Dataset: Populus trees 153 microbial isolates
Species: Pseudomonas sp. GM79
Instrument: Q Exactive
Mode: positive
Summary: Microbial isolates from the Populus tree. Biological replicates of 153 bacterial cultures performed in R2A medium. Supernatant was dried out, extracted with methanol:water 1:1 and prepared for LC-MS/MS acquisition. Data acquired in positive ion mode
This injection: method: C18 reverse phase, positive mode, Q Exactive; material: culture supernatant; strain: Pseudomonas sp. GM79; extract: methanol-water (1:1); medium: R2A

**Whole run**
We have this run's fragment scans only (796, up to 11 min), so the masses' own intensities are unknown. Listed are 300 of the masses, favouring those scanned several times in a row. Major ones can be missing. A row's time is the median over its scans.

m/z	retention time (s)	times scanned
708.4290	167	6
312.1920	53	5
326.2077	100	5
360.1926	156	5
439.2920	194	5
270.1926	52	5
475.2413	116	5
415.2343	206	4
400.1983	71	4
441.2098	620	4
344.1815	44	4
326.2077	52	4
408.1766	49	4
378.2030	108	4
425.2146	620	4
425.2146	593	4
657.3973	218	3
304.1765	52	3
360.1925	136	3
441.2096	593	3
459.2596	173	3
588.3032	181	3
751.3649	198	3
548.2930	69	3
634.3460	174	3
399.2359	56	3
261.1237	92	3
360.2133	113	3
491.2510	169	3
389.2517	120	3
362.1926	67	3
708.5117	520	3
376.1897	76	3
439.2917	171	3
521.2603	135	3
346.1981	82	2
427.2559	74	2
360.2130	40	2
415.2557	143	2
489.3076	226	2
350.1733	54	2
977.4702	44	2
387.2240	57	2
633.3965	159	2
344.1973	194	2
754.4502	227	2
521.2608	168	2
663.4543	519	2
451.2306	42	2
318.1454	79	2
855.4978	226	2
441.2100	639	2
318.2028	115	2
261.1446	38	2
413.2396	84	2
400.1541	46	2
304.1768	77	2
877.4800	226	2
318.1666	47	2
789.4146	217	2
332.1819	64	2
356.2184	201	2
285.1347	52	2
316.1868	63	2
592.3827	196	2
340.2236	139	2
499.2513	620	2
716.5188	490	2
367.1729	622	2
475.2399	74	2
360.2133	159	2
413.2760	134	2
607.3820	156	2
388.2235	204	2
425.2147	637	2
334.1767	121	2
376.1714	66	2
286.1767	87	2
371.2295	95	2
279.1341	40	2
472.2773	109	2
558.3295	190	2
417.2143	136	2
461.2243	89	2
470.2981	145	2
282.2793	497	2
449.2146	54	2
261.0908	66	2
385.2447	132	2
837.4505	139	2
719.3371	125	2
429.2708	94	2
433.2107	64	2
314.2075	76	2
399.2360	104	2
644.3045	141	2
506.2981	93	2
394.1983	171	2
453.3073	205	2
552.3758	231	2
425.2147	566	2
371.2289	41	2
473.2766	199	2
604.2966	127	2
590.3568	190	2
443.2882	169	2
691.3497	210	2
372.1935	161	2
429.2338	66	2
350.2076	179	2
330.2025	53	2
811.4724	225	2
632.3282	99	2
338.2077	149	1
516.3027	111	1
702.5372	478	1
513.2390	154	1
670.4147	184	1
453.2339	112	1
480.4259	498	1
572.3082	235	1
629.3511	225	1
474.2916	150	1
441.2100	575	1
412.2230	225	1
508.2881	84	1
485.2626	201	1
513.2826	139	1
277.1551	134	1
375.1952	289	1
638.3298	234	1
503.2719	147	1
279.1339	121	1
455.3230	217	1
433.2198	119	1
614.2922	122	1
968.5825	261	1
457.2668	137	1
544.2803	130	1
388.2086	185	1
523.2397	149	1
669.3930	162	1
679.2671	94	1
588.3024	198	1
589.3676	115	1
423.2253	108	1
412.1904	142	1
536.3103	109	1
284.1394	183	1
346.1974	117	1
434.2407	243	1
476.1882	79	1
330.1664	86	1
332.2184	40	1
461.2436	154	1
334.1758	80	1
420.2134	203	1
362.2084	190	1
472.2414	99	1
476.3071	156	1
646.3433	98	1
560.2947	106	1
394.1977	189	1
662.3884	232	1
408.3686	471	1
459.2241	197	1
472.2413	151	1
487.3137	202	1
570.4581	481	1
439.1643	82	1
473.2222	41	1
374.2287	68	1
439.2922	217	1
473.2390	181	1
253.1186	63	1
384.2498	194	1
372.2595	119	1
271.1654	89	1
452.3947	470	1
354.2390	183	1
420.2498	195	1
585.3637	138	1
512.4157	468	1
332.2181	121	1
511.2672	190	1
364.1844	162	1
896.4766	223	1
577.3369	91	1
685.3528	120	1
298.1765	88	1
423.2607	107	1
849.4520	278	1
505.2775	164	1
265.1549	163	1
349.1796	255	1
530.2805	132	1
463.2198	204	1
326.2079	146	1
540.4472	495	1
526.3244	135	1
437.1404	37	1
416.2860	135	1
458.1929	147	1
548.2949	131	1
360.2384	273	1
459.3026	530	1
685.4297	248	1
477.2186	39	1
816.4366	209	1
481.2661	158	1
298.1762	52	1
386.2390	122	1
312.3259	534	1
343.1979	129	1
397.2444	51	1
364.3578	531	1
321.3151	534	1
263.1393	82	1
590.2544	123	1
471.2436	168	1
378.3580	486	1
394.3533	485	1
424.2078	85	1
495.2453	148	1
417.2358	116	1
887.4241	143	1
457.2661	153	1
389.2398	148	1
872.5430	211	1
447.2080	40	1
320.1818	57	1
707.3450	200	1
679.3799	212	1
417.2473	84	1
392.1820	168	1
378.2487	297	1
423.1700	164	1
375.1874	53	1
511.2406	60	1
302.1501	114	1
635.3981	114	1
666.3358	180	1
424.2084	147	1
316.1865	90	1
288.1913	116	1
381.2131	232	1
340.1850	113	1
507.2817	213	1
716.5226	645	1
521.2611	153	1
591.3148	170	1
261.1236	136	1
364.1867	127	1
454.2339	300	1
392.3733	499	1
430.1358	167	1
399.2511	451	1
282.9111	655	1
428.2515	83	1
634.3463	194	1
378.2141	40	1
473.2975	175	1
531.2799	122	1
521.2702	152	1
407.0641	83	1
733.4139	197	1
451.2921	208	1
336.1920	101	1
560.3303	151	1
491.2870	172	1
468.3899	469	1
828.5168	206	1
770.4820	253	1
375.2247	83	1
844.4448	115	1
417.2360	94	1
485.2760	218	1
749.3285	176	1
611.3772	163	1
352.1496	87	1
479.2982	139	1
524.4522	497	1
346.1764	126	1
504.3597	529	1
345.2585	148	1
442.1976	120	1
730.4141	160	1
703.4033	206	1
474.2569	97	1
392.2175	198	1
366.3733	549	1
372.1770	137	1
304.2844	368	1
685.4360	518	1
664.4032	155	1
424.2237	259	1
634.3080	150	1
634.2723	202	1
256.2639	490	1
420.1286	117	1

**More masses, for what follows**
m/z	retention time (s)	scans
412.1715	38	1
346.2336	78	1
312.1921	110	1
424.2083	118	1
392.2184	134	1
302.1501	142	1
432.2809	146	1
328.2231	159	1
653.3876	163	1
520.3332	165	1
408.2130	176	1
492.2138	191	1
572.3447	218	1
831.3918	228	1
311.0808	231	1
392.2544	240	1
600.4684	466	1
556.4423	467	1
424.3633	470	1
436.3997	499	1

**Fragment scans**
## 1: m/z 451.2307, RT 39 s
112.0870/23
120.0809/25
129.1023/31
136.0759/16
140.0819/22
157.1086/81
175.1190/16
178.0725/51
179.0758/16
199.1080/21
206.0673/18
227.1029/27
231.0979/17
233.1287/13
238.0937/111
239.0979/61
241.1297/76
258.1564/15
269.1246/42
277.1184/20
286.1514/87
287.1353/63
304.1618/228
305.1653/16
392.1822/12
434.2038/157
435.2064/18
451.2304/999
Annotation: [M+H]+ of C20H30N6O6; a weak lead is Arg-Glu-Phe, NC(N)=NCCCC(N)C(=O)NC(CCC(=O)O)C(=O)NC(Cc1ccccc1)C(=O)O or something close to it. Confidence 0.52.
Candidates for C20H30N6O6 [M+H]+, with the chance of each:
  Arg-Glu-Phe, NC(N)=NCCCC(N)C(=O)NC(CCC(=O)O)C(=O)NC(Cc1ccccc1)C(=O)O: 0.22
  not listed: 0.78
Peaks:
  451.2304 C20H31N6O6+ (precursor)
  434.2038 C20H28N5O6+ (loss of NH3)
  392.1822 C19H26N3O6+ (loss of CH5N3)
  304.1618 C11H22N5O5+ (loss of C9H9NO)
  287.1353 C11H19N4O5+ (loss of C9H12N2O)
  286.1514 C11H20N5O4+ (loss of C9H11NO2)
  277.1184 C14H17N2O4+ (loss of C6H14N4O2)
  269.1246 C11H17N4O4+ (loss of C9H14N2O2)
  258.1564 C10H20N5O3+ (loss of C10H11NO3)
  241.1297 C10H17N4O3+
  239.0979 C6H15N4O6+
  238.0937 C9H12N5O3+
  233.1287 C13H17N2O2+
  231.0979 C9H15N2O5+
  227.1029 C10H15N2O4+
  206.0673 C8H8N5O2+
  199.1080 C9H15N2O3+
  178.0725 C7H8N5O+
  175.1190 C6H15N4O2+
  157.1086 C6H13N4O+
  140.0819 C6H10N3O+
  136.0759 C8H10NO+
  112.0870 C5H10N3+

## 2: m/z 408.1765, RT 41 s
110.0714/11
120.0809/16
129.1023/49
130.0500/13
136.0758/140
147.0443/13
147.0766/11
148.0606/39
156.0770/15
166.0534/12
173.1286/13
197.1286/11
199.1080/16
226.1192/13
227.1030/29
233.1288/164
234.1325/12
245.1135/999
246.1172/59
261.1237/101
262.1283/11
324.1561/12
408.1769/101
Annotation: [M+H]+ of C19H25N3O7; probably Tyr-Pro-Glu, NC(Cc1ccc(O)cc1)C(=O)N1CCCC1C(=O)NC(CCC(=O)O)C(=O)O or a near isomer. Confidence 0.76. Class: Polypeptides.
Peaks:
  408.1769 C19H26N3O7+ (precursor)
  261.1237 C14H17N2O3+ (loss of C5H9NO4)
  245.1135 C10H17N2O5+ (loss of C9H9NO2)
  233.1288 C13H17N2O2+ (loss of C6H9NO5)
  136.0758 C8H10NO+

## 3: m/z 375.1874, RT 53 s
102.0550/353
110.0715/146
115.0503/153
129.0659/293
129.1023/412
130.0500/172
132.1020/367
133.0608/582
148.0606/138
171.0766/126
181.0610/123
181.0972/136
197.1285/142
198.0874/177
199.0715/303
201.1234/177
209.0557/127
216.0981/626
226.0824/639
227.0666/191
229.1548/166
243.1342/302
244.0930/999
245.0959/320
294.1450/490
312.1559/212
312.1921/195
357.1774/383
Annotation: [M+H]+ of C15H26N4O7; a weak lead is Glu-Asn-Ile, CCC(C)C(NC(=O)C(CC(N)=O)NC(=O)C(N)CCC(=O)O)C(=O)O or something close to it. Confidence 0.51.
Peaks:
  357.1774 C15H25N4O6+ (loss of H2O)
  312.1559 C14H22N3O5+ (loss of CH5NO2)
  294.1450 C14H20N3O4+
  244.0930 C9H14N3O5+ (loss of C6H13NO2)
  243.1342 C11H19N2O4+ (loss of C4H8N2O3)
  229.1548 C11H21N2O3+ (loss of C4H6N2O4)
  227.0666 C9H11N2O5+ (loss of C6H16N2O2)
  226.0824 C9H12N3O4+ (loss of C6H15NO3)
  216.0981 C8H14N3O4+ (loss of C7H13NO3)
  201.1234 C9H17N2O3+ (loss of C6H10N2O4)
  199.0715 C8H11N2O4+ (loss of C7H16N2O3)
  198.0874 C8H12N3O3+ (loss of C7H15NO4)
  197.1285 C10H17N2O2+ (loss of C5H10N2O5)
  181.0972 C9H13N2O2+ (loss of C6H14N2O5)
  181.0610 C8H9N2O3+ (loss of C7H18N2O4)
  171.0766 C7H11N2O3+
  148.0606 C5H10NO4+
  133.0608 C4H9N2O3+
  132.1020 C6H14NO2+
  130.0500 C5H8NO3+
  129.0659 C5H9N2O2+
  115.0503 C4H7N2O2+
  110.0715 C5H8N3+
  102.0550 C4H8NO2+

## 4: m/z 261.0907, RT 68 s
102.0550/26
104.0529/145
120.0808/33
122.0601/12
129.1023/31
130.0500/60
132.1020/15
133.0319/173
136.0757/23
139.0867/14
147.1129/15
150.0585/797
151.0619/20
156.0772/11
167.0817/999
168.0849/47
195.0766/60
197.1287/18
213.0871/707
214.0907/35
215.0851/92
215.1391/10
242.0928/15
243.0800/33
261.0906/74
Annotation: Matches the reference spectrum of PyroGlu-Met. Formula C10H16N2O4S, ion [M+H]+, structure CSCCC(NC(=O)C1CCC(=O)N1)C(=O)O.
Peaks:
  261.0906 C10H17N2O4S+ (precursor)
  243.0800 C10H15N2O3S+ (loss of H2O)
  215.0851 C9H15N2O2S+ (loss of CH2O2)
  213.0871 C9H13N2O4+ (loss of CH4S)
  195.0766 C9H11N2O3+
  167.0817 C8H11N2O2+ (loss of C2H6O2S)
  150.0585 C5H12NO2S+ from *NC(CCSC)C(=O)O
  139.0867 C7H11N2O+ (loss of C3H6O3S)
  133.0319 C5H9O2S+ from *C(CCSC)C(=O)O
  132.1020 C6H14NO2+ (loss of C4H3NO2S)
  130.0500 C5H8NO3+ (loss of C5H9NOS)
  122.0601 C7H8NO+ (loss of C3H9NO3S)
  104.0529 C4H10NS+ (loss of C6H7NO4)
  102.0550 C4H8NO2+ (loss of C6H9NO2S)

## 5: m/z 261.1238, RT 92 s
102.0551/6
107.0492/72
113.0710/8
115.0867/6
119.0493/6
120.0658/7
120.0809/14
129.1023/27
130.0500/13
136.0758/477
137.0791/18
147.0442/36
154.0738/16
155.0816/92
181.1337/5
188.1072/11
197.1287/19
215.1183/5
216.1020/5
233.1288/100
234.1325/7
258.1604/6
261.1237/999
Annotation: Tentative: cyclo(tyrosyl-prolyl) (C14H16N2O3, [M+H]+), O=C1C(Cc2ccc(O)cc2)N=C(O)C2CCCN12, or a close isomer. Belongs to Organic acids and derivatives / Carboxylic acids and derivatives.
Peaks:
  261.1237 C14H17N2O3+ (precursor)
  233.1288 C13H17N2O2+ (loss of CO)
  188.1072 C12H14NO+ (loss of C2H3NO2)
  155.0816 C7H11N2O2+ (loss of C7H6O)
  147.0442 C9H7O2+ (loss of C5H10N2O)
  136.0758 C8H10NO+ (loss of C6H7NO2)
  119.0493 C8H7O+ (loss of C6H10N2O2)
  113.0710 C5H9N2O+ (loss of C9H8O2)
  107.0492 C7H7O+ (loss of C7H10N2O2)

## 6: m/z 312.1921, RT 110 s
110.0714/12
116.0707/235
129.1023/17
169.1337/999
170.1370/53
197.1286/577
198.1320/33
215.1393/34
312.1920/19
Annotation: [M+H]+ of C15H25N3O4; a weak lead is Pro-Val-Pro, CC(C)C(NC(=O)C1CCCN1)C(=O)N1CCCC1C(=O)O or something close to it. Confidence 0.52.
Candidates for C15H25N3O4 [M+H]+, with the chance of each:
  Pro-Val-Pro, CC(C)C(NC(=O)C1CCCN1)C(=O)N1CCCC1C(=O)O: 0.30
  Val-pro-pro, CC(C)C(N)C(=O)N1CCCC1C(=O)N1CCCC1C(=O)O: 0.11
  not listed: 0.59
Peaks:
  312.1920 C15H26N3O4+ (precursor)
  197.1286 C10H17N2O2+ (loss of C5H9NO2)
  169.1337 C9H17N2O+ (loss of C6H9NO3)
  116.0707 C5H10NO2+ (loss of C10H16N2O2)

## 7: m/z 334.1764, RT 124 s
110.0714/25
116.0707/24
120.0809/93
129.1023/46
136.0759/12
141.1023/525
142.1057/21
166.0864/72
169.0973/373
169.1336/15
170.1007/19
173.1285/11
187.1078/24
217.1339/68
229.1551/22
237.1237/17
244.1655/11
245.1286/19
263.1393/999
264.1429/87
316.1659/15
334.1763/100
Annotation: [M+H]+ of C17H23N3O4; probably Ala-Pro-Phe, CC(N)C(=O)N1CCCC1C(=O)NC(Cc1ccccc1)C(=O)O or a near isomer. Confidence 0.75. Class: Polypeptides.
Peaks:
  334.1763 C17H24N3O4+ (precursor)
  263.1393 C14H19N2O3+ (loss of C3H5NO)
  217.1339 C13H17N2O+ (loss of C4H7NO3)
  169.0973 C8H13N2O2+ (loss of C9H11NO2)
  166.0864 C9H12NO2+ (loss of C8H12N2O2)
  141.1023 C7H13N2O+ (loss of C10H11NO3)

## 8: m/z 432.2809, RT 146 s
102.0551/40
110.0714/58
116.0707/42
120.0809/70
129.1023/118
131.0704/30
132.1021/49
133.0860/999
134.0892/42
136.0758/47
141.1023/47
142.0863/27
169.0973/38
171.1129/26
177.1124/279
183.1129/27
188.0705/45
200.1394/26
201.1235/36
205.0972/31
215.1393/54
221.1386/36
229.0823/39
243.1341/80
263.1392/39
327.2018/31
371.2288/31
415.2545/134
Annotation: [M+NH4]+ of C18H38O10; probably Nonaethylene glycol, OCCOCCOCCOCCOCCOCCOCCOCCOCCO or a near isomer. Confidence 0.81. Class: Organooxygen compounds.
Candidates for C18H38O10 [M+NH4]+, with the chance of each:
  Nonaethylene glycol, OCCOCCOCCOCCOCCOCCOCCOCCOCCO: 0.37
  not listed: 0.63
Peaks:
  415.2545 C18H39O10+ (loss of NH3)
  188.0705 C11H10NO2+
  177.1124 C8H17O4+
  133.0860 C6H13O3+

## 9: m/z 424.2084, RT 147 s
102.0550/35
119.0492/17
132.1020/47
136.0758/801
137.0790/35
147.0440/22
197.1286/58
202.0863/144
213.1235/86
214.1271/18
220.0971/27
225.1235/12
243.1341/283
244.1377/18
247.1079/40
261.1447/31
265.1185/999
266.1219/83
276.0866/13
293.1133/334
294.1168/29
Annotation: [M+H]+ of C20H29N3O7; a weak lead is Tyr-Leu-Glu, CC(C)CC(NC(=O)C(N)Cc1ccc(O)cc1)C(=O)NC(CCC(=O)O)C(=O)O or something close to it. Confidence 0.51.
Peaks:
  293.1133 C14H17N2O5+ (loss of C6H13NO2)
  265.1185 C13H17N2O4+ (loss of C7H13NO3)
  247.1079 C13H15N2O3+ (loss of C7H15NO4)
  243.1341 C11H19N2O4+ (loss of C9H11NO3)
  213.1235 C10H17N2O3+
  202.0863 C12H12NO2+
  197.1286 C10H17N2O2+
  136.0758 C8H10NO+
  132.1020 C6H14NO2+

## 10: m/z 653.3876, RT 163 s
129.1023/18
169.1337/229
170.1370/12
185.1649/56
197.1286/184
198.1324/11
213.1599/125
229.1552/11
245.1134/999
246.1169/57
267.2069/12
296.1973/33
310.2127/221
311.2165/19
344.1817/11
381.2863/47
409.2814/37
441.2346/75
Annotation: [M+H]+ of C31H52N6O9; a weak lead is CC(C)CC(NC(=O)C(N)C(C)C)C(=O)N1CCCC1C(=O)NC(C(=O)N1CCCC1C(=O)NC(CCC(=O)O)C(=O)O)C(C)C or something close to it. Confidence 0.57.
Peaks:
  441.2346 C20H33N4O7+
  310.2127 C16H28N3O3+
  245.1134 C10H17N2O5+
  213.1599 C11H21N2O2+
  197.1286 C10H17N2O2+
  185.1649 C10H21N2O+
  169.1337 C9H17N2O+

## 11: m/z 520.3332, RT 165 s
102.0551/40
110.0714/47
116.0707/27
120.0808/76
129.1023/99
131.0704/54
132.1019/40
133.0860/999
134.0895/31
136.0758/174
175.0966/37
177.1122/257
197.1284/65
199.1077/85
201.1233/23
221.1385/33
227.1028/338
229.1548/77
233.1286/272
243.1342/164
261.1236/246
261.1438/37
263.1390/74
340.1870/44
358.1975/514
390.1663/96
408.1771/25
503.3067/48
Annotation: [M+NH4]+ of C22H46O12; probably undecaethylene glycol, OCCOCCOCCOCCOCCOCCOCCOCCOCCOCCOCCO or a near isomer. Much of the strong signal is not assigned to this ion.

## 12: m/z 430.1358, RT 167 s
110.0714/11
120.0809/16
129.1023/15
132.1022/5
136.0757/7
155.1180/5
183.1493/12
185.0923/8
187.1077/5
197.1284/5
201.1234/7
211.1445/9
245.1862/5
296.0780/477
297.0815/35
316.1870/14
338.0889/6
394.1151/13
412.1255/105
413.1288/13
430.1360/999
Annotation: Tentatively O=c1[nH]c(=O)c2nc(-c3c[nH]c4ccccc34)c(=O)n(CC(O)C(O)C(O)CO)c2[nH]1 (C19H19N5O7, [M+H]+). Confidence 0.62. Class: Pteridines and derivatives.
Candidates for C19H19N5O7 [M+H]+, with the chance of each:
  O=c1[nH]c(=O)c2nc(-c3c[nH]c4ccccc34)c(=O)n(CC(O)C(O)C(O)CO)c2[nH]1: 0.62
  not listed: 0.38
Peaks:
  430.1360 C19H20N5O7+ (precursor)
  412.1255 C19H18N5O6+ (loss of H2O)
  296.0780 C14H10N5O3+ (loss of C5H10O4)

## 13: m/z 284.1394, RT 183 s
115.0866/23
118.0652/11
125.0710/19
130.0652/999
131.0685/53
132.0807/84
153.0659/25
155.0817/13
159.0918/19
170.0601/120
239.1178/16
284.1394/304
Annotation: Putatively cyclo(L-Trp-L-Pro) (C16H17N3O2, [M+H]+): [nH]1cc(CC2NC(=O)C3CCCN3C2=O)c2ccccc12.
Peaks:
  284.1394 C16H18N3O2+ (precursor)
  239.1178 C15H15N2O+ (loss of CH3NO)
  170.0601 C11H8NO+ (loss of C5H10N2O)
  159.0918 C10H11N2+ tryptophan immonium
  155.0817 C7H11N2O2+ from *C1NC(=O)C2CCCN2C1=O
  153.0659 C7H9N2O2+ from *C1NC(=O)C2CCCN2C1=O
  132.0807 C9H10N+ from *Cc1c[nH]c2ccccc12
  130.0652 C9H8N+ indolylmethyl (quinolinium)
  125.0710 C6H9N2O+ (loss of C10H9NO)
  118.0652 C8H8N+ from *c1c[nH]c2ccccc12
  115.0866 C5H11N2O+ (loss of C11H7NO)

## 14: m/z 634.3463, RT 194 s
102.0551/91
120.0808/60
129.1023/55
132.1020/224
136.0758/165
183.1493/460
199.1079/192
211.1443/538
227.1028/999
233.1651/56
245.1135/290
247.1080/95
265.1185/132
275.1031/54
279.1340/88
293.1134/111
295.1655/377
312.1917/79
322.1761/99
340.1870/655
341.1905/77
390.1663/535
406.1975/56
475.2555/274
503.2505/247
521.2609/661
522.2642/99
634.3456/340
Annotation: [M+H]+ of C31H47N5O9; a weak lead is CCC(C)C(NC(=O)C(Cc1ccc(O)cc1)NC(=O)C(CC(C)C)NC(=O)C1CCCN1C(=O)C(N)CCC(=O)O)C(=O)O or something close to it. Confidence 0.51. Class: Polypeptides.
Peaks:
  634.3456 C31H48N5O9+ (precursor)
  521.2609 C25H37N4O8+ (loss of C6H11NO)
  503.2505 C25H35N4O7+ (loss of C6H13NO2)
  475.2555 C24H35N4O6+ (loss of C7H13NO3)
  406.1975 C20H28N3O6+
  390.1663 C19H24N3O6+
  340.1870 C16H26N3O5+
  322.1761 C16H24N3O4+
  312.1917 C15H26N3O4+
  295.1655 C15H23N2O4+
  293.1134 C14H17N2O5+
  279.1340 C14H19N2O4+
  275.1031 C14H15N2O4+
  265.1185 C13H17N2O4+
  247.1080 C13H15N2O3+
  245.1135 C10H17N2O5+
  233.1651 C14H21N2O+
  227.1028 C10H15N2O4+
  211.1443 C11H19N2O2+
  199.1079 C9H15N2O3+
  183.1493 C10H19N2O+
  136.0758 C8H10NO+
  132.1020 C6H14NO2+
  102.0551 C4H8NO2+

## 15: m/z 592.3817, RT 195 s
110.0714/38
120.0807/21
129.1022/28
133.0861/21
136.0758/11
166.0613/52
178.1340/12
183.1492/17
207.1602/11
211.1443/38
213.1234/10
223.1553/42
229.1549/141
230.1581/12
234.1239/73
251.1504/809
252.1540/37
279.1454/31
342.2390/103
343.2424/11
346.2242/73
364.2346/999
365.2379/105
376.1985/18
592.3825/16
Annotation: [M+H]+ of C29H49N7O6; a weak lead is CCC(C)C(NC(=O)C1CCCN1C(=O)C(Cc1cnc[nH]1)NC(=O)C(CC(C)C)NC(=O)C(N)CC(C)C)C(=O)O or something close to it. Confidence 0.52. Class: Polypeptides.
Peaks:
  592.3825 C29H50N7O6+ (precursor)
  364.2346 C18H30N5O3+
  346.2242 C18H28N5O2+
  342.2390 C17H32N3O4+
  251.1504 C12H19N4O2+
  234.1239 C12H16N3O2+
  229.1549 C11H21N2O3+
  223.1553 C11H19N4O+
  166.0613 C7H8N3O2+

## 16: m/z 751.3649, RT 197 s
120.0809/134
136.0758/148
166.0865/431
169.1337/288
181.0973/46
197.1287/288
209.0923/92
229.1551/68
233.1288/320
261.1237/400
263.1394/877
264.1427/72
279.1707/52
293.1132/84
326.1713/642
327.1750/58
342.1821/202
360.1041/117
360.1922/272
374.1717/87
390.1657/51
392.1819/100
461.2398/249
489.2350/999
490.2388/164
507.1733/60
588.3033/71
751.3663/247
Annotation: [M+H]+ of C38H50N6O10; a weak lead is CC(C)C(NC(=O)C1CCCN1C(=O)C(N)Cc1ccc(O)cc1)C(=O)NC(CCC(=O)O)C(=O)N1CCCC1C(=O)NC(Cc1ccccc1)C(=O)O or something close to it. A better scan would help confirm this. Confidence 0.68.
Peaks:
  751.3663 C38H51N6O10+ (precursor)
  588.3033 C29H42N5O8+ (loss of C9H9NO2)
  507.1733 C22H27N4O10+
  489.2350 C24H33N4O7+
  392.1819 C19H26N3O6+
  390.1657 C19H24N3O6+
  374.1717 C19H24N3O5+
  360.1922 C19H26N3O4+
  360.1041 C13H18N3O9+
  342.1821 C19H24N3O3+
  326.1713 C15H24N3O5+
  293.1132 C14H17N2O5+
  279.1707 C15H23N2O3+
  263.1394 C14H19N2O3+
  261.1237 C14H17N2O3+
  233.1288 C13H17N2O2+
  229.1551 C11H21N2O3+
  209.0923 C10H13N2O3+
  197.1287 C10H17N2O2+
  181.0973 C9H13N2O2+
  169.1337 C9H17N2O+
  166.0865 C9H12NO2+
  136.0758 C8H10NO+

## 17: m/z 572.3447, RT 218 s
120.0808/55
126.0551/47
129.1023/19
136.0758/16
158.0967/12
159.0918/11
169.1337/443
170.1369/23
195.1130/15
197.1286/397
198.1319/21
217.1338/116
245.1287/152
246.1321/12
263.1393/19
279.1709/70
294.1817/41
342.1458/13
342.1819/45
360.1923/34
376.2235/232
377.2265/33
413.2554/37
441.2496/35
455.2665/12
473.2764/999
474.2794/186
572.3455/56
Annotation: [M+H]+ of C30H45N5O6; a weak lead is CC(C)CC(NC(=O)C(Cc1ccccc1)NC(=O)C1CCCN1C(=O)C1CCCN1C(=O)C(N)C(C)C)C(=O)O or something close to it. Confidence 0.56.
Peaks:
  572.3455 C30H46N5O6+ (precursor)
  473.2764 C25H37N4O5+ (loss of C5H9NO)
  376.2235 C20H30N3O4+ (loss of C10H16N2O2)
  342.1819 C19H24N3O3+
  294.1817 C15H24N3O3+
  279.1709 C15H23N2O3+
  245.1287 C14H17N2O2+
  217.1338 C13H17N2O+
  197.1286 C10H17N2O2+
  169.1337 C9H17N2O+
  126.0551 C6H8NO2+

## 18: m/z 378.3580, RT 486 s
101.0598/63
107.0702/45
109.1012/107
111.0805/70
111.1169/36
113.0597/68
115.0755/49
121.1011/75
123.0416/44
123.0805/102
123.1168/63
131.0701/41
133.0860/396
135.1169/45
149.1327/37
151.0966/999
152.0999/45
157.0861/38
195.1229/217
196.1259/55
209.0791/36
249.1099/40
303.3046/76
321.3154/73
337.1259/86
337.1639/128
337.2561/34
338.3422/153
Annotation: [M+NH4]+ of C21H44O4; a weak lead is 2-[2-(2-pentadecoxyethoxy)ethoxy]ethanol, CCCCCCCCCCCCCCCOCCOCCOCCO or something close to it. Confidence 0.54.
Peaks:
  151.0966 C6H15O4+
  135.1169 C10H15+
  131.0701 C6H11O3+
  123.1168 C9H15+
  123.0805 C8H11O+
  121.1011 C9H13+
  115.0755 C6H11O2+
  113.0597 C6H9O2+
  111.0805 C7H11O+
  109.1012 C8H13+
  107.0702 C4H11O3+
  101.0598 C5H9O2+

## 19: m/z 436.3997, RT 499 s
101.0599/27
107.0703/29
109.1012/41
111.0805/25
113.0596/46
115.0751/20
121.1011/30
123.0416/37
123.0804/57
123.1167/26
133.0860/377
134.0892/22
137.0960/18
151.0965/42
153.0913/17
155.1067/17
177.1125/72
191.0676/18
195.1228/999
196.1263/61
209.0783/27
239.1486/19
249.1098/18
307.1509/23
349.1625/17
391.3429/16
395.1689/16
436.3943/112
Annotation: [M+NH4]+ of C24H50O5; a weak lead is 2-[2-[2-(2-hexadecoxyethoxy)ethoxy]ethoxy]ethanol, CCCCCCCCCCCCCCCCOCCOCCOCCOCCO or something close to it. Confidence 0.68. Class: Organooxygen compounds.
Peaks:
  195.1228 C8H19O5+
  151.0965 C6H15O4+
  123.0804 C8H11O+
  113.0596 C6H9O2+
  109.1012 C8H13+

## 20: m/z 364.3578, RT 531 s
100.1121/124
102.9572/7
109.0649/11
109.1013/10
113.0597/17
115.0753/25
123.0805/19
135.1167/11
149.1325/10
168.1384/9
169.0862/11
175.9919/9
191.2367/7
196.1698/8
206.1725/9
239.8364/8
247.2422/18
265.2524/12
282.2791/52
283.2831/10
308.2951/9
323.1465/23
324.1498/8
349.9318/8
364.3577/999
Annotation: A weak lead: FA 18:1 amide of cyclohexylamine, C24H45NO, [M+H]+. Confidence 0.51.
Peaks:
  364.3577 C24H46NO+ (precursor)
  308.2951 C20H38NO+ (loss of C4H8)
  282.2791 C18H36NO+ (loss of C6H10)
  265.2524 C18H33O+ (loss of C6H13N)
  247.2422 C18H31+ (loss of C6H15NO)
  196.1698 C12H22NO+ (loss of C12H24)
  168.1384 C10H18NO+ (loss of C14H28)
  149.1325 C11H17+
  135.1167 C10H15+
  123.0805 C8H11O+
  109.1013 C8H13+
  109.0649 C7H9O+
  100.1121 C6H14N+

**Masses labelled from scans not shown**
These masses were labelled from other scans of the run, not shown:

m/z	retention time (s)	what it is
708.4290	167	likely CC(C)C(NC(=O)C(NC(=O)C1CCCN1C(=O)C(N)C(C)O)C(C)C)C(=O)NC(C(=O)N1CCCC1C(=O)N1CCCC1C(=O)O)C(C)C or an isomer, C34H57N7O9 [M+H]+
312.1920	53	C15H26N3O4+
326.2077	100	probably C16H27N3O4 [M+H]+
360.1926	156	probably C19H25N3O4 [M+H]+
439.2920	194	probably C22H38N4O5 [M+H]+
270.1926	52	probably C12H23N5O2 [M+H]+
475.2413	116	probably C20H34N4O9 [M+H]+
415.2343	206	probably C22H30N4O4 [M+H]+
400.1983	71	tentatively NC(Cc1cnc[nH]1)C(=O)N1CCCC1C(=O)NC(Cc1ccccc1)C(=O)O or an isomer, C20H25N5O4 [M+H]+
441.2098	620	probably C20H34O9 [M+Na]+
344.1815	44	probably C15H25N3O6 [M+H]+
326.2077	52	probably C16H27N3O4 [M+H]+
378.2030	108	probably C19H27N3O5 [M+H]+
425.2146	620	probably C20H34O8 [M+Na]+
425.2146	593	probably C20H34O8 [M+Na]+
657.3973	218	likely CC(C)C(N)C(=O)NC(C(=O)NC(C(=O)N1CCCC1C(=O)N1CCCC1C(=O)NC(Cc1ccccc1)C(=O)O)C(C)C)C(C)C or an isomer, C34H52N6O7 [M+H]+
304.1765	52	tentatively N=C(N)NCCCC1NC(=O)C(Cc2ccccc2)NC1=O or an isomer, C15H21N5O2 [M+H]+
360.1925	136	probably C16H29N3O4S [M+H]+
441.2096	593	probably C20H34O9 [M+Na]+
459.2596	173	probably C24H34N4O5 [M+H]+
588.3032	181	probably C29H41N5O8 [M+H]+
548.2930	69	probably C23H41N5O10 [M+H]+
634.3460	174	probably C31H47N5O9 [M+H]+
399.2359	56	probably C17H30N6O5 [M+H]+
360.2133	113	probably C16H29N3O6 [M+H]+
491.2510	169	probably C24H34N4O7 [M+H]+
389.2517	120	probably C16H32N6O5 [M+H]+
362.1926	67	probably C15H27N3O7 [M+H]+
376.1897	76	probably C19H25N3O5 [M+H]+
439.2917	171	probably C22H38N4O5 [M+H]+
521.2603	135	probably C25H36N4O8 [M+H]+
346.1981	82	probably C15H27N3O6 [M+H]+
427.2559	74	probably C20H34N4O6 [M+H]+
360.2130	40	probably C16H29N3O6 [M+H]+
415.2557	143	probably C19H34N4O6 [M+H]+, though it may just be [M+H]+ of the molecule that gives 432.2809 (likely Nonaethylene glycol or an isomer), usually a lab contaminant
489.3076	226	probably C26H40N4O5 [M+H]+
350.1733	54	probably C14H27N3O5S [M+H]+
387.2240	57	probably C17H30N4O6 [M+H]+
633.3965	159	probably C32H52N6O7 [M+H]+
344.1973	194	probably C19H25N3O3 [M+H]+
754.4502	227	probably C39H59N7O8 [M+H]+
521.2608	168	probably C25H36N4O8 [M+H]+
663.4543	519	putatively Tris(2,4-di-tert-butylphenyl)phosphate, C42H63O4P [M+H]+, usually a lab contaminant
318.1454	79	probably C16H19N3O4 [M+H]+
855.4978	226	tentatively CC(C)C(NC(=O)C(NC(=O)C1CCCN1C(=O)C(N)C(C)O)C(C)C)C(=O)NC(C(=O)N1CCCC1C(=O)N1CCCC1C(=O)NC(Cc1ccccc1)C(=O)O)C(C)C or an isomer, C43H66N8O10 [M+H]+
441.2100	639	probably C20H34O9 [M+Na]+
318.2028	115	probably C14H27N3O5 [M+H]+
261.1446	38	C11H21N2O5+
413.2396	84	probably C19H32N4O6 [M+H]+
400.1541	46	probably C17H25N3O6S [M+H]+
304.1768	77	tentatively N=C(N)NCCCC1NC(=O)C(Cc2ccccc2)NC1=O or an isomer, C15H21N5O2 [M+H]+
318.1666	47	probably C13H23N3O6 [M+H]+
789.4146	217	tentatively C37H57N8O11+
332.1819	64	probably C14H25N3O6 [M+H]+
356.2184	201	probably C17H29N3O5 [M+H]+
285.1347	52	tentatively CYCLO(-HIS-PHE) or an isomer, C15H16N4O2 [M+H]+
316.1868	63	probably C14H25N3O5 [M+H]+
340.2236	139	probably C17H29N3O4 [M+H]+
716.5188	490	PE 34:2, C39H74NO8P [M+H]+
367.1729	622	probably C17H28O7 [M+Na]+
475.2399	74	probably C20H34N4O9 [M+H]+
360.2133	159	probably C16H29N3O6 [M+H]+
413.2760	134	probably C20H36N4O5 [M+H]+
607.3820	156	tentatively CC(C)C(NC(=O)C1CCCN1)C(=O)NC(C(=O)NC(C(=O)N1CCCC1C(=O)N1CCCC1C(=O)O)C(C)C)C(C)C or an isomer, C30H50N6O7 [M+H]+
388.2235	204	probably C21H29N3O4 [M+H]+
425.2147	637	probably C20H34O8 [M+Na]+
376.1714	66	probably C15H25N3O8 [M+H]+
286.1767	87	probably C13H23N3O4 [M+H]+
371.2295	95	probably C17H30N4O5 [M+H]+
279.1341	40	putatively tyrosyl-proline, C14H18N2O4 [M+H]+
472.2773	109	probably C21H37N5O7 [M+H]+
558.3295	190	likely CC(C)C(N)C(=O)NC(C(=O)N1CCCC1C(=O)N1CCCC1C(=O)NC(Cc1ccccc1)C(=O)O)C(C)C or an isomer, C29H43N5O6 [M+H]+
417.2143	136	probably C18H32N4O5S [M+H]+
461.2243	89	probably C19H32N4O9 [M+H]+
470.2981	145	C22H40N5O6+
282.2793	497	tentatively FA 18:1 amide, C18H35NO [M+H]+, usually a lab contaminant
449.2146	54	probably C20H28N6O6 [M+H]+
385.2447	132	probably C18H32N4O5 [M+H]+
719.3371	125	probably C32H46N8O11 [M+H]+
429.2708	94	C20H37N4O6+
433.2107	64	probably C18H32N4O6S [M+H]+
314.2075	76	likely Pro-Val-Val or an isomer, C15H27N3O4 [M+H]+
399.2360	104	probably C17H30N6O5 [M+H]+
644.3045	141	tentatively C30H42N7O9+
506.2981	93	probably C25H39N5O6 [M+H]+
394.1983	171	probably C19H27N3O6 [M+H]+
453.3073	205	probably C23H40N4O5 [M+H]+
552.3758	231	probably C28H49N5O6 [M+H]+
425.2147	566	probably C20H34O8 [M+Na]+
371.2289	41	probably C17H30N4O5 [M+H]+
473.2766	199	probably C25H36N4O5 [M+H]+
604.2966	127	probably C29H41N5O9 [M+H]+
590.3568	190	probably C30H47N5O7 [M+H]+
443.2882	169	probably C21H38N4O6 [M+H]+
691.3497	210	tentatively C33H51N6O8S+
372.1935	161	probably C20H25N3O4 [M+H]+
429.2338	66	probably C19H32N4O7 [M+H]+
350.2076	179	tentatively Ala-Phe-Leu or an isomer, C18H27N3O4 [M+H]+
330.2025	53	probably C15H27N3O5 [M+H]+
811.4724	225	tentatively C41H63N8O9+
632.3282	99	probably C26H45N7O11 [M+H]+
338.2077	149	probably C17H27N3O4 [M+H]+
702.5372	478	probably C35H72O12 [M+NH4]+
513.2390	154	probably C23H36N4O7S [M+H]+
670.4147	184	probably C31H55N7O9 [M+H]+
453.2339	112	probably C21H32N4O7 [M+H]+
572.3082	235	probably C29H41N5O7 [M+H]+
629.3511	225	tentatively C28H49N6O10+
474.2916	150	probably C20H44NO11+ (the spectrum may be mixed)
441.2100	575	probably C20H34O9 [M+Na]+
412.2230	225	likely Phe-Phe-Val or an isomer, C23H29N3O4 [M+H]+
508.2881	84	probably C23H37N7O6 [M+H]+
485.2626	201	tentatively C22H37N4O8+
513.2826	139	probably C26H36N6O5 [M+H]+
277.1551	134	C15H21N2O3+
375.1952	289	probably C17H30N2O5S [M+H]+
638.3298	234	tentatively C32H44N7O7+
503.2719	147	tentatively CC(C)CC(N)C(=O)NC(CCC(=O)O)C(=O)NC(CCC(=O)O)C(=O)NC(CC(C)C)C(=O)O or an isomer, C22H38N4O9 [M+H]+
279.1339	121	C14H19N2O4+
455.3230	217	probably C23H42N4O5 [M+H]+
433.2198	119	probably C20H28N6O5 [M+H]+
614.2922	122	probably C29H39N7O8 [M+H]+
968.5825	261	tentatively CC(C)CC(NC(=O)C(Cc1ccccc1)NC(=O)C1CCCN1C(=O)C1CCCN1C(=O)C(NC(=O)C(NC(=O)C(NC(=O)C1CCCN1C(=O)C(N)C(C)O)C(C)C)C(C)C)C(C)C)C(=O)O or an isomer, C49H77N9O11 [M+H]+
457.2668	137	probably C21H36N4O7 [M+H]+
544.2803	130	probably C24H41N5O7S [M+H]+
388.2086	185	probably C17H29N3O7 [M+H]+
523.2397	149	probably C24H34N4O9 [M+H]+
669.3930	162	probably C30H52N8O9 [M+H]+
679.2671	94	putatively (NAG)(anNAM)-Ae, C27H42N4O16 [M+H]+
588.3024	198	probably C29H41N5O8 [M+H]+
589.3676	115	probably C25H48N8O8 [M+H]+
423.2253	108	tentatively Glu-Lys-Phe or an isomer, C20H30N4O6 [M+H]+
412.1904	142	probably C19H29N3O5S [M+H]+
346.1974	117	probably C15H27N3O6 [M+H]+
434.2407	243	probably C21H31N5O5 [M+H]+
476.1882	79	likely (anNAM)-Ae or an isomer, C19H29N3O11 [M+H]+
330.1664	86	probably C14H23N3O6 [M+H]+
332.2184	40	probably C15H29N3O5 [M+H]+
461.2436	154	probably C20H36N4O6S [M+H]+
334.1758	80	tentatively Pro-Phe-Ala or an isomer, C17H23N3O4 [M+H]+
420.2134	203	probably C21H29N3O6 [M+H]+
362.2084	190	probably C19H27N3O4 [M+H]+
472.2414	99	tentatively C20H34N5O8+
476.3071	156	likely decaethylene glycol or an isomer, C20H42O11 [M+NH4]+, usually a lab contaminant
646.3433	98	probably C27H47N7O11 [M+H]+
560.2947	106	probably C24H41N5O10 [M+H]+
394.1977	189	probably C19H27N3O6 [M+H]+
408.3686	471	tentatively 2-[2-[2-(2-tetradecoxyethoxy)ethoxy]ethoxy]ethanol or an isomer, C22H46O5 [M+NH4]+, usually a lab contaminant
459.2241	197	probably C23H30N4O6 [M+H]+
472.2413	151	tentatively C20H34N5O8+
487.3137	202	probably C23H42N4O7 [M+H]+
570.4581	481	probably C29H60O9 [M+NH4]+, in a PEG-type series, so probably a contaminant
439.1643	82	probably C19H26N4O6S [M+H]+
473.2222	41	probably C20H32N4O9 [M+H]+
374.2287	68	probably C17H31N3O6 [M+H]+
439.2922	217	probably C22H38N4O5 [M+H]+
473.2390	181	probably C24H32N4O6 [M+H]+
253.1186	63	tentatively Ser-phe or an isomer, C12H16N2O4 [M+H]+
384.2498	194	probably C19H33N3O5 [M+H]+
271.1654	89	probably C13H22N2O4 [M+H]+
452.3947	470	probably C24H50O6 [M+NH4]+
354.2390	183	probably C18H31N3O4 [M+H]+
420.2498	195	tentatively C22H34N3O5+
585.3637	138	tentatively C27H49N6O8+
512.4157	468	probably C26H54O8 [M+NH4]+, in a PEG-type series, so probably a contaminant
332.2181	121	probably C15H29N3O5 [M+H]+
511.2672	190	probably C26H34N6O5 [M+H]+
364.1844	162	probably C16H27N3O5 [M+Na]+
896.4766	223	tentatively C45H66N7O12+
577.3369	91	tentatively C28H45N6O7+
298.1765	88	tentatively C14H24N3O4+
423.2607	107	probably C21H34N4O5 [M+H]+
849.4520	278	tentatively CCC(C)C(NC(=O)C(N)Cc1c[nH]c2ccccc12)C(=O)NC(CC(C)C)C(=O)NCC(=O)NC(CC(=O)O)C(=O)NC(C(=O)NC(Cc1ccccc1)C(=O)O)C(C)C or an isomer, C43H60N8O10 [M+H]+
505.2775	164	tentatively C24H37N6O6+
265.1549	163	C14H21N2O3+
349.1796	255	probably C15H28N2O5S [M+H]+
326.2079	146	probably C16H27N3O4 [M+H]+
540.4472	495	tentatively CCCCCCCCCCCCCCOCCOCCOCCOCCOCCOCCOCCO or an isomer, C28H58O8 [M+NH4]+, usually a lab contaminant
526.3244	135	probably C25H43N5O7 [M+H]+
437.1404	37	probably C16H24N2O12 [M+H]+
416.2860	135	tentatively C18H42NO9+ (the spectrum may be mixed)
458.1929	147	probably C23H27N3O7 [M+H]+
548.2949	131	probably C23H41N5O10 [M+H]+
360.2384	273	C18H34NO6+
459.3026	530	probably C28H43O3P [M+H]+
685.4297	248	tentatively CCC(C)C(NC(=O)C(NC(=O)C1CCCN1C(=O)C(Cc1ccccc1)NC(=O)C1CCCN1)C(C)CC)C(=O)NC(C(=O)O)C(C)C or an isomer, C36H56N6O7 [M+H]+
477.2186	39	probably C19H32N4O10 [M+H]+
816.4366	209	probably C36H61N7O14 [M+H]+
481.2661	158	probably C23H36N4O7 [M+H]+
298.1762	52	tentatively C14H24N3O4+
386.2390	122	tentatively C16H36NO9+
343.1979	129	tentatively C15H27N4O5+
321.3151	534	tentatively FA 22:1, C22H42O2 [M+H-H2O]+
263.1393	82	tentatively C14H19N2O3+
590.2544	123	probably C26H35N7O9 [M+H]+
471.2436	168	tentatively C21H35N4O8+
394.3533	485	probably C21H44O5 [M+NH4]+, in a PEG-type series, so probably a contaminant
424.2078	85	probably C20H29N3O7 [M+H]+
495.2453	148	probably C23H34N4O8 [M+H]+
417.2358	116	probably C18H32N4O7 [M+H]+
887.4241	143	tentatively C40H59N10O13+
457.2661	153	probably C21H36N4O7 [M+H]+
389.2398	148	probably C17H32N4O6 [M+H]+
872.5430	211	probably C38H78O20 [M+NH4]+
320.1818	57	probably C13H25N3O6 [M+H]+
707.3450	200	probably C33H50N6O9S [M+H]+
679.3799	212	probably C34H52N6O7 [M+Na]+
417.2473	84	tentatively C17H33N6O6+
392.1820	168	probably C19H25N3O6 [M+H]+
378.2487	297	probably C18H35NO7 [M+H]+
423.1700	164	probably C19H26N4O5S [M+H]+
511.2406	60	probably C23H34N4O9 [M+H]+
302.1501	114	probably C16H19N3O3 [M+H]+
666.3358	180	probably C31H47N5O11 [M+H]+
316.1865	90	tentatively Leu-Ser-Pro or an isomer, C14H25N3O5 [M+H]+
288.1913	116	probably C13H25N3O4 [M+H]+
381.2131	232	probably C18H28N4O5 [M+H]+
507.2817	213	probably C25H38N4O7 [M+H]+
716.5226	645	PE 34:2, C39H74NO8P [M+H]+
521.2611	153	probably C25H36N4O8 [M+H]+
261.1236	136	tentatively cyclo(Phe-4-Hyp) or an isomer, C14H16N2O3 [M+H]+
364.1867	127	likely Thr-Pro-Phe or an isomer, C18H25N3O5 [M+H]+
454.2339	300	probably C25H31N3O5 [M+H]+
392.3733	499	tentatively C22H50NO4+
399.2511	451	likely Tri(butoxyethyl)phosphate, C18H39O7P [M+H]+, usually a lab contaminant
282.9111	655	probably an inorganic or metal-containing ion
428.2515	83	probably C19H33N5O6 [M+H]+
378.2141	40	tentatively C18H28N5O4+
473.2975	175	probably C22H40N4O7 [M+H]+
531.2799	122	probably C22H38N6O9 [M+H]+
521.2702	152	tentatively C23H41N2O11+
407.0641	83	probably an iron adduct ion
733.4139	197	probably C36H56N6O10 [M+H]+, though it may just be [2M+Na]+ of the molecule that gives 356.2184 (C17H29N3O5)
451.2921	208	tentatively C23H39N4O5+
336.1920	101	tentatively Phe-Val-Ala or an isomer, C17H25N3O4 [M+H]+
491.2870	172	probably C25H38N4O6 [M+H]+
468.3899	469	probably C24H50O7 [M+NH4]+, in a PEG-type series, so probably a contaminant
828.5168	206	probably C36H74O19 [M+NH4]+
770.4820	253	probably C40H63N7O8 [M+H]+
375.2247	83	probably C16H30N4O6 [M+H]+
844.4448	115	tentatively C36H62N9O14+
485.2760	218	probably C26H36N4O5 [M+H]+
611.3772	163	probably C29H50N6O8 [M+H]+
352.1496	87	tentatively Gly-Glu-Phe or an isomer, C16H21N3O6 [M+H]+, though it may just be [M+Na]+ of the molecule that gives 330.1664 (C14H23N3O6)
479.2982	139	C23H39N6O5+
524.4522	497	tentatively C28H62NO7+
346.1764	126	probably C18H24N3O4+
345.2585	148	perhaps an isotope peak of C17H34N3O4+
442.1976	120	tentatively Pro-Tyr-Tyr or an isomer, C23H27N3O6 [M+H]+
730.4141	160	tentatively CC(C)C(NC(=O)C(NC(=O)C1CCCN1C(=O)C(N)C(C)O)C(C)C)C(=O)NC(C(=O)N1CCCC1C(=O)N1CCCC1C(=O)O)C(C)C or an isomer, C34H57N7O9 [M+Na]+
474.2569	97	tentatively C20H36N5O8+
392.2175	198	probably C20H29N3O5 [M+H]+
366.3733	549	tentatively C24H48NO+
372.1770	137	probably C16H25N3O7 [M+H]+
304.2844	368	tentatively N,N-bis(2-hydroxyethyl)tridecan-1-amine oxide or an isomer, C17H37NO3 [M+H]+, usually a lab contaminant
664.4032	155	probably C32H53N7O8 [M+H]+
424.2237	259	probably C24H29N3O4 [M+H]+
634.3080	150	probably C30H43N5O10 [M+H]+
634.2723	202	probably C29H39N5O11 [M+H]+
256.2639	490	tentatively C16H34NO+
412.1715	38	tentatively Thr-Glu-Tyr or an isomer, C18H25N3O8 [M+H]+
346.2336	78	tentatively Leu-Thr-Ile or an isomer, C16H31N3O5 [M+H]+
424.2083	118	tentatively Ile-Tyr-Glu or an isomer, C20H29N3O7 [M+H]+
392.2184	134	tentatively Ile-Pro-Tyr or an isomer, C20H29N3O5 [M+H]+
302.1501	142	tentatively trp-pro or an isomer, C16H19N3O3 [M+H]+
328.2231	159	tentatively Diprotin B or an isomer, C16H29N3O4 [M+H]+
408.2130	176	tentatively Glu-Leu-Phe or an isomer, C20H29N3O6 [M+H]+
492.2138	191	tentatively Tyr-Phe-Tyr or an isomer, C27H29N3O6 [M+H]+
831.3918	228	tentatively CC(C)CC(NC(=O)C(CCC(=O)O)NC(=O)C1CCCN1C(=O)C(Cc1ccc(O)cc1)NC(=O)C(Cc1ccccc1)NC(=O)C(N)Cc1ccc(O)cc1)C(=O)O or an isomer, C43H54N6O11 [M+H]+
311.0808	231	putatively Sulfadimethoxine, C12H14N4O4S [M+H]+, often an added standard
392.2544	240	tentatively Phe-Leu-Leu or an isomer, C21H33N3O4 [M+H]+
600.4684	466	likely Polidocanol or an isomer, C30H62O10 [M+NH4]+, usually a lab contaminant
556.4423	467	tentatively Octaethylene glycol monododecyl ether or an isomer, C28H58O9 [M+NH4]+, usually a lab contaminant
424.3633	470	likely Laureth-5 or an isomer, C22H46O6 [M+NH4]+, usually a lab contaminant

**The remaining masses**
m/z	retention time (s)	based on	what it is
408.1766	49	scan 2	likely Tyr-Pro-Glu or an isomer, C19H25N3O7 [M+H]+
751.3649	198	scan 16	tentatively CC(C)C(NC(=O)C1CCCN1C(=O)C(N)Cc1ccc(O)cc1)C(=O)NC(CCC(=O)O)C(=O)N1CCCC1C(=O)NC(Cc1ccccc1)C(=O)O or an isomer, C38H50N6O10 [M+H]+
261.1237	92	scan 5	tentatively cyclo(tyrosyl-prolyl) or an isomer, C14H16N2O3 [M+H]+
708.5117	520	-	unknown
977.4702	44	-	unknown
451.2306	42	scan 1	tentatively Arg-Glu-Phe or an isomer, C20H30N6O6 [M+H]+
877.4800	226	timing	probably [M+Na]+ of the molecule that gives 855.4978 (C43H66N8O10)
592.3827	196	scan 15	tentatively CCC(C)C(NC(=O)C1CCCN1C(=O)C(Cc1cnc[nH]1)NC(=O)C(CC(C)C)NC(=O)C(N)CC(C)C)C(=O)O or an isomer, C29H49N7O6 [M+H]+
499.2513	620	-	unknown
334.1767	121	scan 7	likely Ala-Pro-Phe or an isomer, C17H23N3O4 [M+H]+
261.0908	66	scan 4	putatively PyroGlu-Met, C10H16N2O4S [M+H]+
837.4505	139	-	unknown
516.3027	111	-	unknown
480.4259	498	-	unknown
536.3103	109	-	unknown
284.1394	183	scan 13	putatively cyclo(L-Trp-L-Pro), C16H17N3O2 [M+H]+
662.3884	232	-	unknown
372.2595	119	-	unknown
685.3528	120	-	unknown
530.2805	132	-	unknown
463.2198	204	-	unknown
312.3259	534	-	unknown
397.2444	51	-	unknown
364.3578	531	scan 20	tentatively FA 18:1 amide of cyclohexylamine, C24H45NO [M+H]+, usually a lab contaminant
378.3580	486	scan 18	tentatively 2-[2-(2-pentadecoxyethoxy)ethoxy]ethanol or an isomer, C21H44O4 [M+NH4]+, usually a lab contaminant
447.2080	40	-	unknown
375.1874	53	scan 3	tentatively Glu-Asn-Ile or an isomer, C15H26N4O7 [M+H]+
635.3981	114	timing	probably [2M+H]+ of the molecule that gives 318.2028 (C14H27N3O5)
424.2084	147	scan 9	tentatively Tyr-Leu-Glu or an isomer, C20H29N3O7 [M+H]+
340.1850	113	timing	probably [M+Na]+ of the molecule that gives 318.2028 (C14H27N3O5)
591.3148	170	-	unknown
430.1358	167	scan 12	tentatively O=c1[nH]c(=O)c2nc(-c3c[nH]c4ccccc34)c(=O)n(CC(O)C(O)C(O)CO)c2[nH]1, C19H19N5O7 [M+H]+
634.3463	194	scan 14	tentatively CCC(C)C(NC(=O)C(Cc1ccc(O)cc1)NC(=O)C(CC(C)C)NC(=O)C1CCCN1C(=O)C(N)CCC(=O)O)C(=O)O or an isomer, C31H47N5O9 [M+H]+
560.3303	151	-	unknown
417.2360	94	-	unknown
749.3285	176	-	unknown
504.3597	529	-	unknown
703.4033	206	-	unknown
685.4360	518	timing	probably [M+Na]+ of the molecule that gives 663.4543 (putatively Tris(2,4-di-tert-butylphenyl)phosphate), usually a lab contaminant
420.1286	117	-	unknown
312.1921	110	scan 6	tentatively Pro-Val-Pro or an isomer, C15H25N3O4 [M+H]+
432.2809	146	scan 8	likely Nonaethylene glycol or an isomer, C18H38O10 [M+NH4]+, usually a lab contaminant
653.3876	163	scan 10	tentatively CC(C)CC(NC(=O)C(N)C(C)C)C(=O)N1CCCC1C(=O)NC(C(=O)N1CCCC1C(=O)NC(CCC(=O)O)C(=O)O)C(C)C or an isomer, C31H52N6O9 [M+H]+
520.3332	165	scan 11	likely undecaethylene glycol or an isomer, C22H46O12 [M+NH4]+ (the spectrum may be mixed), usually a lab contaminant
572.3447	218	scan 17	tentatively CC(C)CC(NC(=O)C(Cc1ccccc1)NC(=O)C1CCCN1C(=O)C1CCCN1C(=O)C(N)C(C)C)C(=O)O or an isomer, C30H45N5O6 [M+H]+
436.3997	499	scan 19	tentatively 2-[2-[2-(2-hexadecoxyethoxy)ethoxy]ethoxy]ethanol or an isomer, C24H50O5 [M+NH4]+, usually a lab contaminant

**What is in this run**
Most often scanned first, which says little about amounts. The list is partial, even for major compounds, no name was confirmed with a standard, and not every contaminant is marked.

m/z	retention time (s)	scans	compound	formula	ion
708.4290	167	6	likely CC(C)C(NC(=O)C(NC(=O)C1CCCN1C(=O)C(N)C(C)O)C(C)C)C(=O)NC(C(=O)N1CCCC1C(=O)N1CCCC1C(=O)O)C(C)C or an isomer	C34H57N7O9	[M+H]+
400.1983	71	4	tentatively NC(Cc1cnc[nH]1)C(=O)N1CCCC1C(=O)NC(Cc1ccccc1)C(=O)O or an isomer	C20H25N5O4	[M+H]+
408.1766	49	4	likely Tyr-Pro-Glu or an isomer	C19H25N3O7	[M+H]+
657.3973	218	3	likely CC(C)C(N)C(=O)NC(C(=O)NC(C(=O)N1CCCC1C(=O)N1CCCC1C(=O)NC(Cc1ccccc1)C(=O)O)C(C)C)C(C)C or an isomer	C34H52N6O7	[M+H]+
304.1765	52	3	tentatively N=C(N)NCCCC1NC(=O)C(Cc2ccccc2)NC1=O or an isomer	C15H21N5O2	[M+H]+
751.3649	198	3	tentatively CC(C)C(NC(=O)C1CCCN1C(=O)C(N)Cc1ccc(O)cc1)C(=O)NC(CCC(=O)O)C(=O)N1CCCC1C(=O)NC(Cc1ccccc1)C(=O)O or an isomer	C38H50N6O10	[M+H]+
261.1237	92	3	tentatively cyclo(tyrosyl-prolyl) or an isomer	C14H16N2O3	[M+H]+
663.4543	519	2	putatively Tris(2,4-di-tert-butylphenyl)phosphate, usually a lab contaminant	C42H63O4P	[M+H]+
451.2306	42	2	tentatively Arg-Glu-Phe or an isomer	C20H30N6O6	[M+H]+
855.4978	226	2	tentatively CC(C)C(NC(=O)C(NC(=O)C1CCCN1C(=O)C(N)C(C)O)C(C)C)C(=O)NC(C(=O)N1CCCC1C(=O)N1CCCC1C(=O)NC(Cc1ccccc1)C(=O)O)C(C)C or an isomer	C43H66N8O10	[M+H]+
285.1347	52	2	tentatively CYCLO(-HIS-PHE) or an isomer	C15H16N4O2	[M+H]+
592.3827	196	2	tentatively CCC(C)C(NC(=O)C1CCCN1C(=O)C(Cc1cnc[nH]1)NC(=O)C(CC(C)C)NC(=O)C(N)CC(C)C)C(=O)O or an isomer	C29H49N7O6	[M+H]+
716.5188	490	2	PE 34:2	C39H74NO8P	[M+H]+
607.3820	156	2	tentatively CC(C)C(NC(=O)C1CCCN1)C(=O)NC(C(=O)NC(C(=O)N1CCCC1C(=O)N1CCCC1C(=O)O)C(C)C)C(C)C or an isomer	C30H50N6O7	[M+H]+
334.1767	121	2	likely Ala-Pro-Phe or an isomer	C17H23N3O4	[M+H]+
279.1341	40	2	putatively tyrosyl-proline	C14H18N2O4	[M+H]+
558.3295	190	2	likely CC(C)C(N)C(=O)NC(C(=O)N1CCCC1C(=O)N1CCCC1C(=O)NC(Cc1ccccc1)C(=O)O)C(C)C or an isomer	C29H43N5O6	[M+H]+
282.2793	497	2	tentatively FA 18:1 amide, usually a lab contaminant	C18H35NO	[M+H]+
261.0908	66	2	putatively PyroGlu-Met	C10H16N2O4S	[M+H]+
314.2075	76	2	likely Pro-Val-Val or an isomer	C15H27N3O4	[M+H]+
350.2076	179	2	tentatively Ala-Phe-Leu or an isomer	C18H27N3O4	[M+H]+
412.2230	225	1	likely Phe-Phe-Val or an isomer	C23H29N3O4	[M+H]+
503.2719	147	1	tentatively CC(C)CC(N)C(=O)NC(CCC(=O)O)C(=O)NC(CCC(=O)O)C(=O)NC(CC(C)C)C(=O)O or an isomer	C22H38N4O9	[M+H]+
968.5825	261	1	tentatively CC(C)CC(NC(=O)C(Cc1ccccc1)NC(=O)C1CCCN1C(=O)C1CCCN1C(=O)C(NC(=O)C(NC(=O)C(NC(=O)C1CCCN1C(=O)C(N)C(C)O)C(C)C)C(C)C)C(C)C)C(=O)O or an isomer	C49H77N9O11	[M+H]+
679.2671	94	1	putatively (NAG)(anNAM)-Ae	C27H42N4O16	[M+H]+
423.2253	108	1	tentatively Glu-Lys-Phe or an isomer	C20H30N4O6	[M+H]+
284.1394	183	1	putatively cyclo(L-Trp-L-Pro)	C16H17N3O2	[M+H]+
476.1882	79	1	likely (anNAM)-Ae or an isomer	C19H29N3O11	[M+H]+
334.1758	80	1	tentatively Pro-Phe-Ala or an isomer	C17H23N3O4	[M+H]+
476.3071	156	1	likely decaethylene glycol or an isomer, usually a lab contaminant	C20H42O11	[M+NH4]+
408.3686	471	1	tentatively 2-[2-[2-(2-tetradecoxyethoxy)ethoxy]ethoxy]ethanol or an isomer, usually a lab contaminant	C22H46O5	[M+NH4]+
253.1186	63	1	tentatively Ser-phe or an isomer	C12H16N2O4	[M+H]+
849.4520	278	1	tentatively CCC(C)C(NC(=O)C(N)Cc1c[nH]c2ccccc12)C(=O)NC(CC(C)C)C(=O)NCC(=O)NC(CC(=O)O)C(=O)NC(C(=O)NC(Cc1ccccc1)C(=O)O)C(C)C or an isomer	C43H60N8O10	[M+H]+
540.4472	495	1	tentatively CCCCCCCCCCCCCCOCCOCCOCCOCCOCCOCCOCCO or an isomer, usually a lab contaminant	C28H58O8	[M+NH4]+
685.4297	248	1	tentatively CCC(C)C(NC(=O)C(NC(=O)C1CCCN1C(=O)C(Cc1ccccc1)NC(=O)C1CCCN1)C(C)CC)C(=O)NC(C(=O)O)C(C)C or an isomer	C36H56N6O7	[M+H]+
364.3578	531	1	tentatively FA 18:1 amide of cyclohexylamine, usually a lab contaminant	C24H45NO	[M+H]+
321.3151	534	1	tentatively FA 22:1	C22H42O2	[M+H-H2O]+
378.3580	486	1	tentatively 2-[2-(2-pentadecoxyethoxy)ethoxy]ethanol or an isomer, usually a lab contaminant	C21H44O4	[M+NH4]+
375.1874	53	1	tentatively Glu-Asn-Ile or an isomer	C15H26N4O7	[M+H]+
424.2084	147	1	tentatively Tyr-Leu-Glu or an isomer	C20H29N3O7	[M+H]+
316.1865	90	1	tentatively Leu-Ser-Pro or an isomer	C14H25N3O5	[M+H]+
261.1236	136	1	tentatively cyclo(Phe-4-Hyp) or an isomer	C14H16N2O3	[M+H]+
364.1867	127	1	likely Thr-Pro-Phe or an isomer	C18H25N3O5	[M+H]+
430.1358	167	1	tentatively O=c1[nH]c(=O)c2nc(-c3c[nH]c4ccccc34)c(=O)n(CC(O)C(O)C(O)CO)c2[nH]1	C19H19N5O7	[M+H]+
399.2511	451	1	likely Tri(butoxyethyl)phosphate, usually a lab contaminant	C18H39O7P	[M+H]+
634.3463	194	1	tentatively CCC(C)C(NC(=O)C(Cc1ccc(O)cc1)NC(=O)C(CC(C)C)NC(=O)C1CCCN1C(=O)C(N)CCC(=O)O)C(=O)O or an isomer	C31H47N5O9	[M+H]+
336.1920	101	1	tentatively Phe-Val-Ala or an isomer	C17H25N3O4	[M+H]+
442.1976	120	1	tentatively Pro-Tyr-Tyr or an isomer	C23H27N3O6	[M+H]+
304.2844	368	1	tentatively N,N-bis(2-hydroxyethyl)tridecan-1-amine oxide or an isomer, usually a lab contaminant	C17H37NO3	[M+H]+
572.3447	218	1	tentatively CC(C)CC(NC(=O)C(Cc1ccccc1)NC(=O)C1CCCN1C(=O)C1CCCN1C(=O)C(N)C(C)C)C(=O)O or an isomer	C30H45N5O6	[M+H]+
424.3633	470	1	likely Laureth-5 or an isomer, usually a lab contaminant	C22H46O6	[M+NH4]+
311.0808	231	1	putatively Sulfadimethoxine, often an added standard	C12H14N4O4S	[M+H]+
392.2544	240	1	tentatively Phe-Leu-Leu or an isomer	C21H33N3O4	[M+H]+
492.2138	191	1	tentatively Tyr-Phe-Tyr or an isomer	C27H29N3O6	[M+H]+
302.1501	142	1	tentatively trp-pro or an isomer	C16H19N3O3	[M+H]+
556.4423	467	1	tentatively Octaethylene glycol monododecyl ether or an isomer, usually a lab contaminant	C28H58O9	[M+NH4]+
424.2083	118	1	tentatively Ile-Tyr-Glu or an isomer	C20H29N3O7	[M+H]+
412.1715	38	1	tentatively Thr-Glu-Tyr or an isomer	C18H25N3O8	[M+H]+
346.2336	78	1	tentatively Leu-Thr-Ile or an isomer	C16H31N3O5	[M+H]+
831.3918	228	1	tentatively CC(C)CC(NC(=O)C(CCC(=O)O)NC(=O)C1CCCN1C(=O)C(Cc1ccc(O)cc1)NC(=O)C(Cc1ccccc1)NC(=O)C(N)Cc1ccc(O)cc1)C(=O)O or an isomer	C43H54N6O11	[M+H]+
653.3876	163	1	tentatively CC(C)CC(NC(=O)C(N)C(C)C)C(=O)N1CCCC1C(=O)NC(C(=O)N1CCCC1C(=O)NC(CCC(=O)O)C(=O)O)C(C)C or an isomer	C31H52N6O9	[M+H]+
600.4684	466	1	likely Polidocanol or an isomer, usually a lab contaminant	C30H62O10	[M+NH4]+
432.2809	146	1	likely Nonaethylene glycol or an isomer, usually a lab contaminant	C18H38O10	[M+NH4]+
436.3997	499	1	tentatively 2-[2-[2-(2-hexadecoxyethoxy)ethoxy]ethoxy]ethanol or an isomer, usually a lab contaminant	C24H50O5	[M+NH4]+
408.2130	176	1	tentatively Glu-Leu-Phe or an isomer	C20H29N3O6	[M+H]+
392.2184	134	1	tentatively Ile-Pro-Tyr or an isomer	C20H29N3O5	[M+H]+
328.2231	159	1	tentatively Diprotin B or an isomer	C16H29N3O4	[M+H]+
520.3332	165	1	likely undecaethylene glycol or an isomer (the spectrum may be mixed), usually a lab contaminant	C22H46O12	[M+NH4]+
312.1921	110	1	tentatively Pro-Val-Pro or an isomer	C15H25N3O4	[M+H]+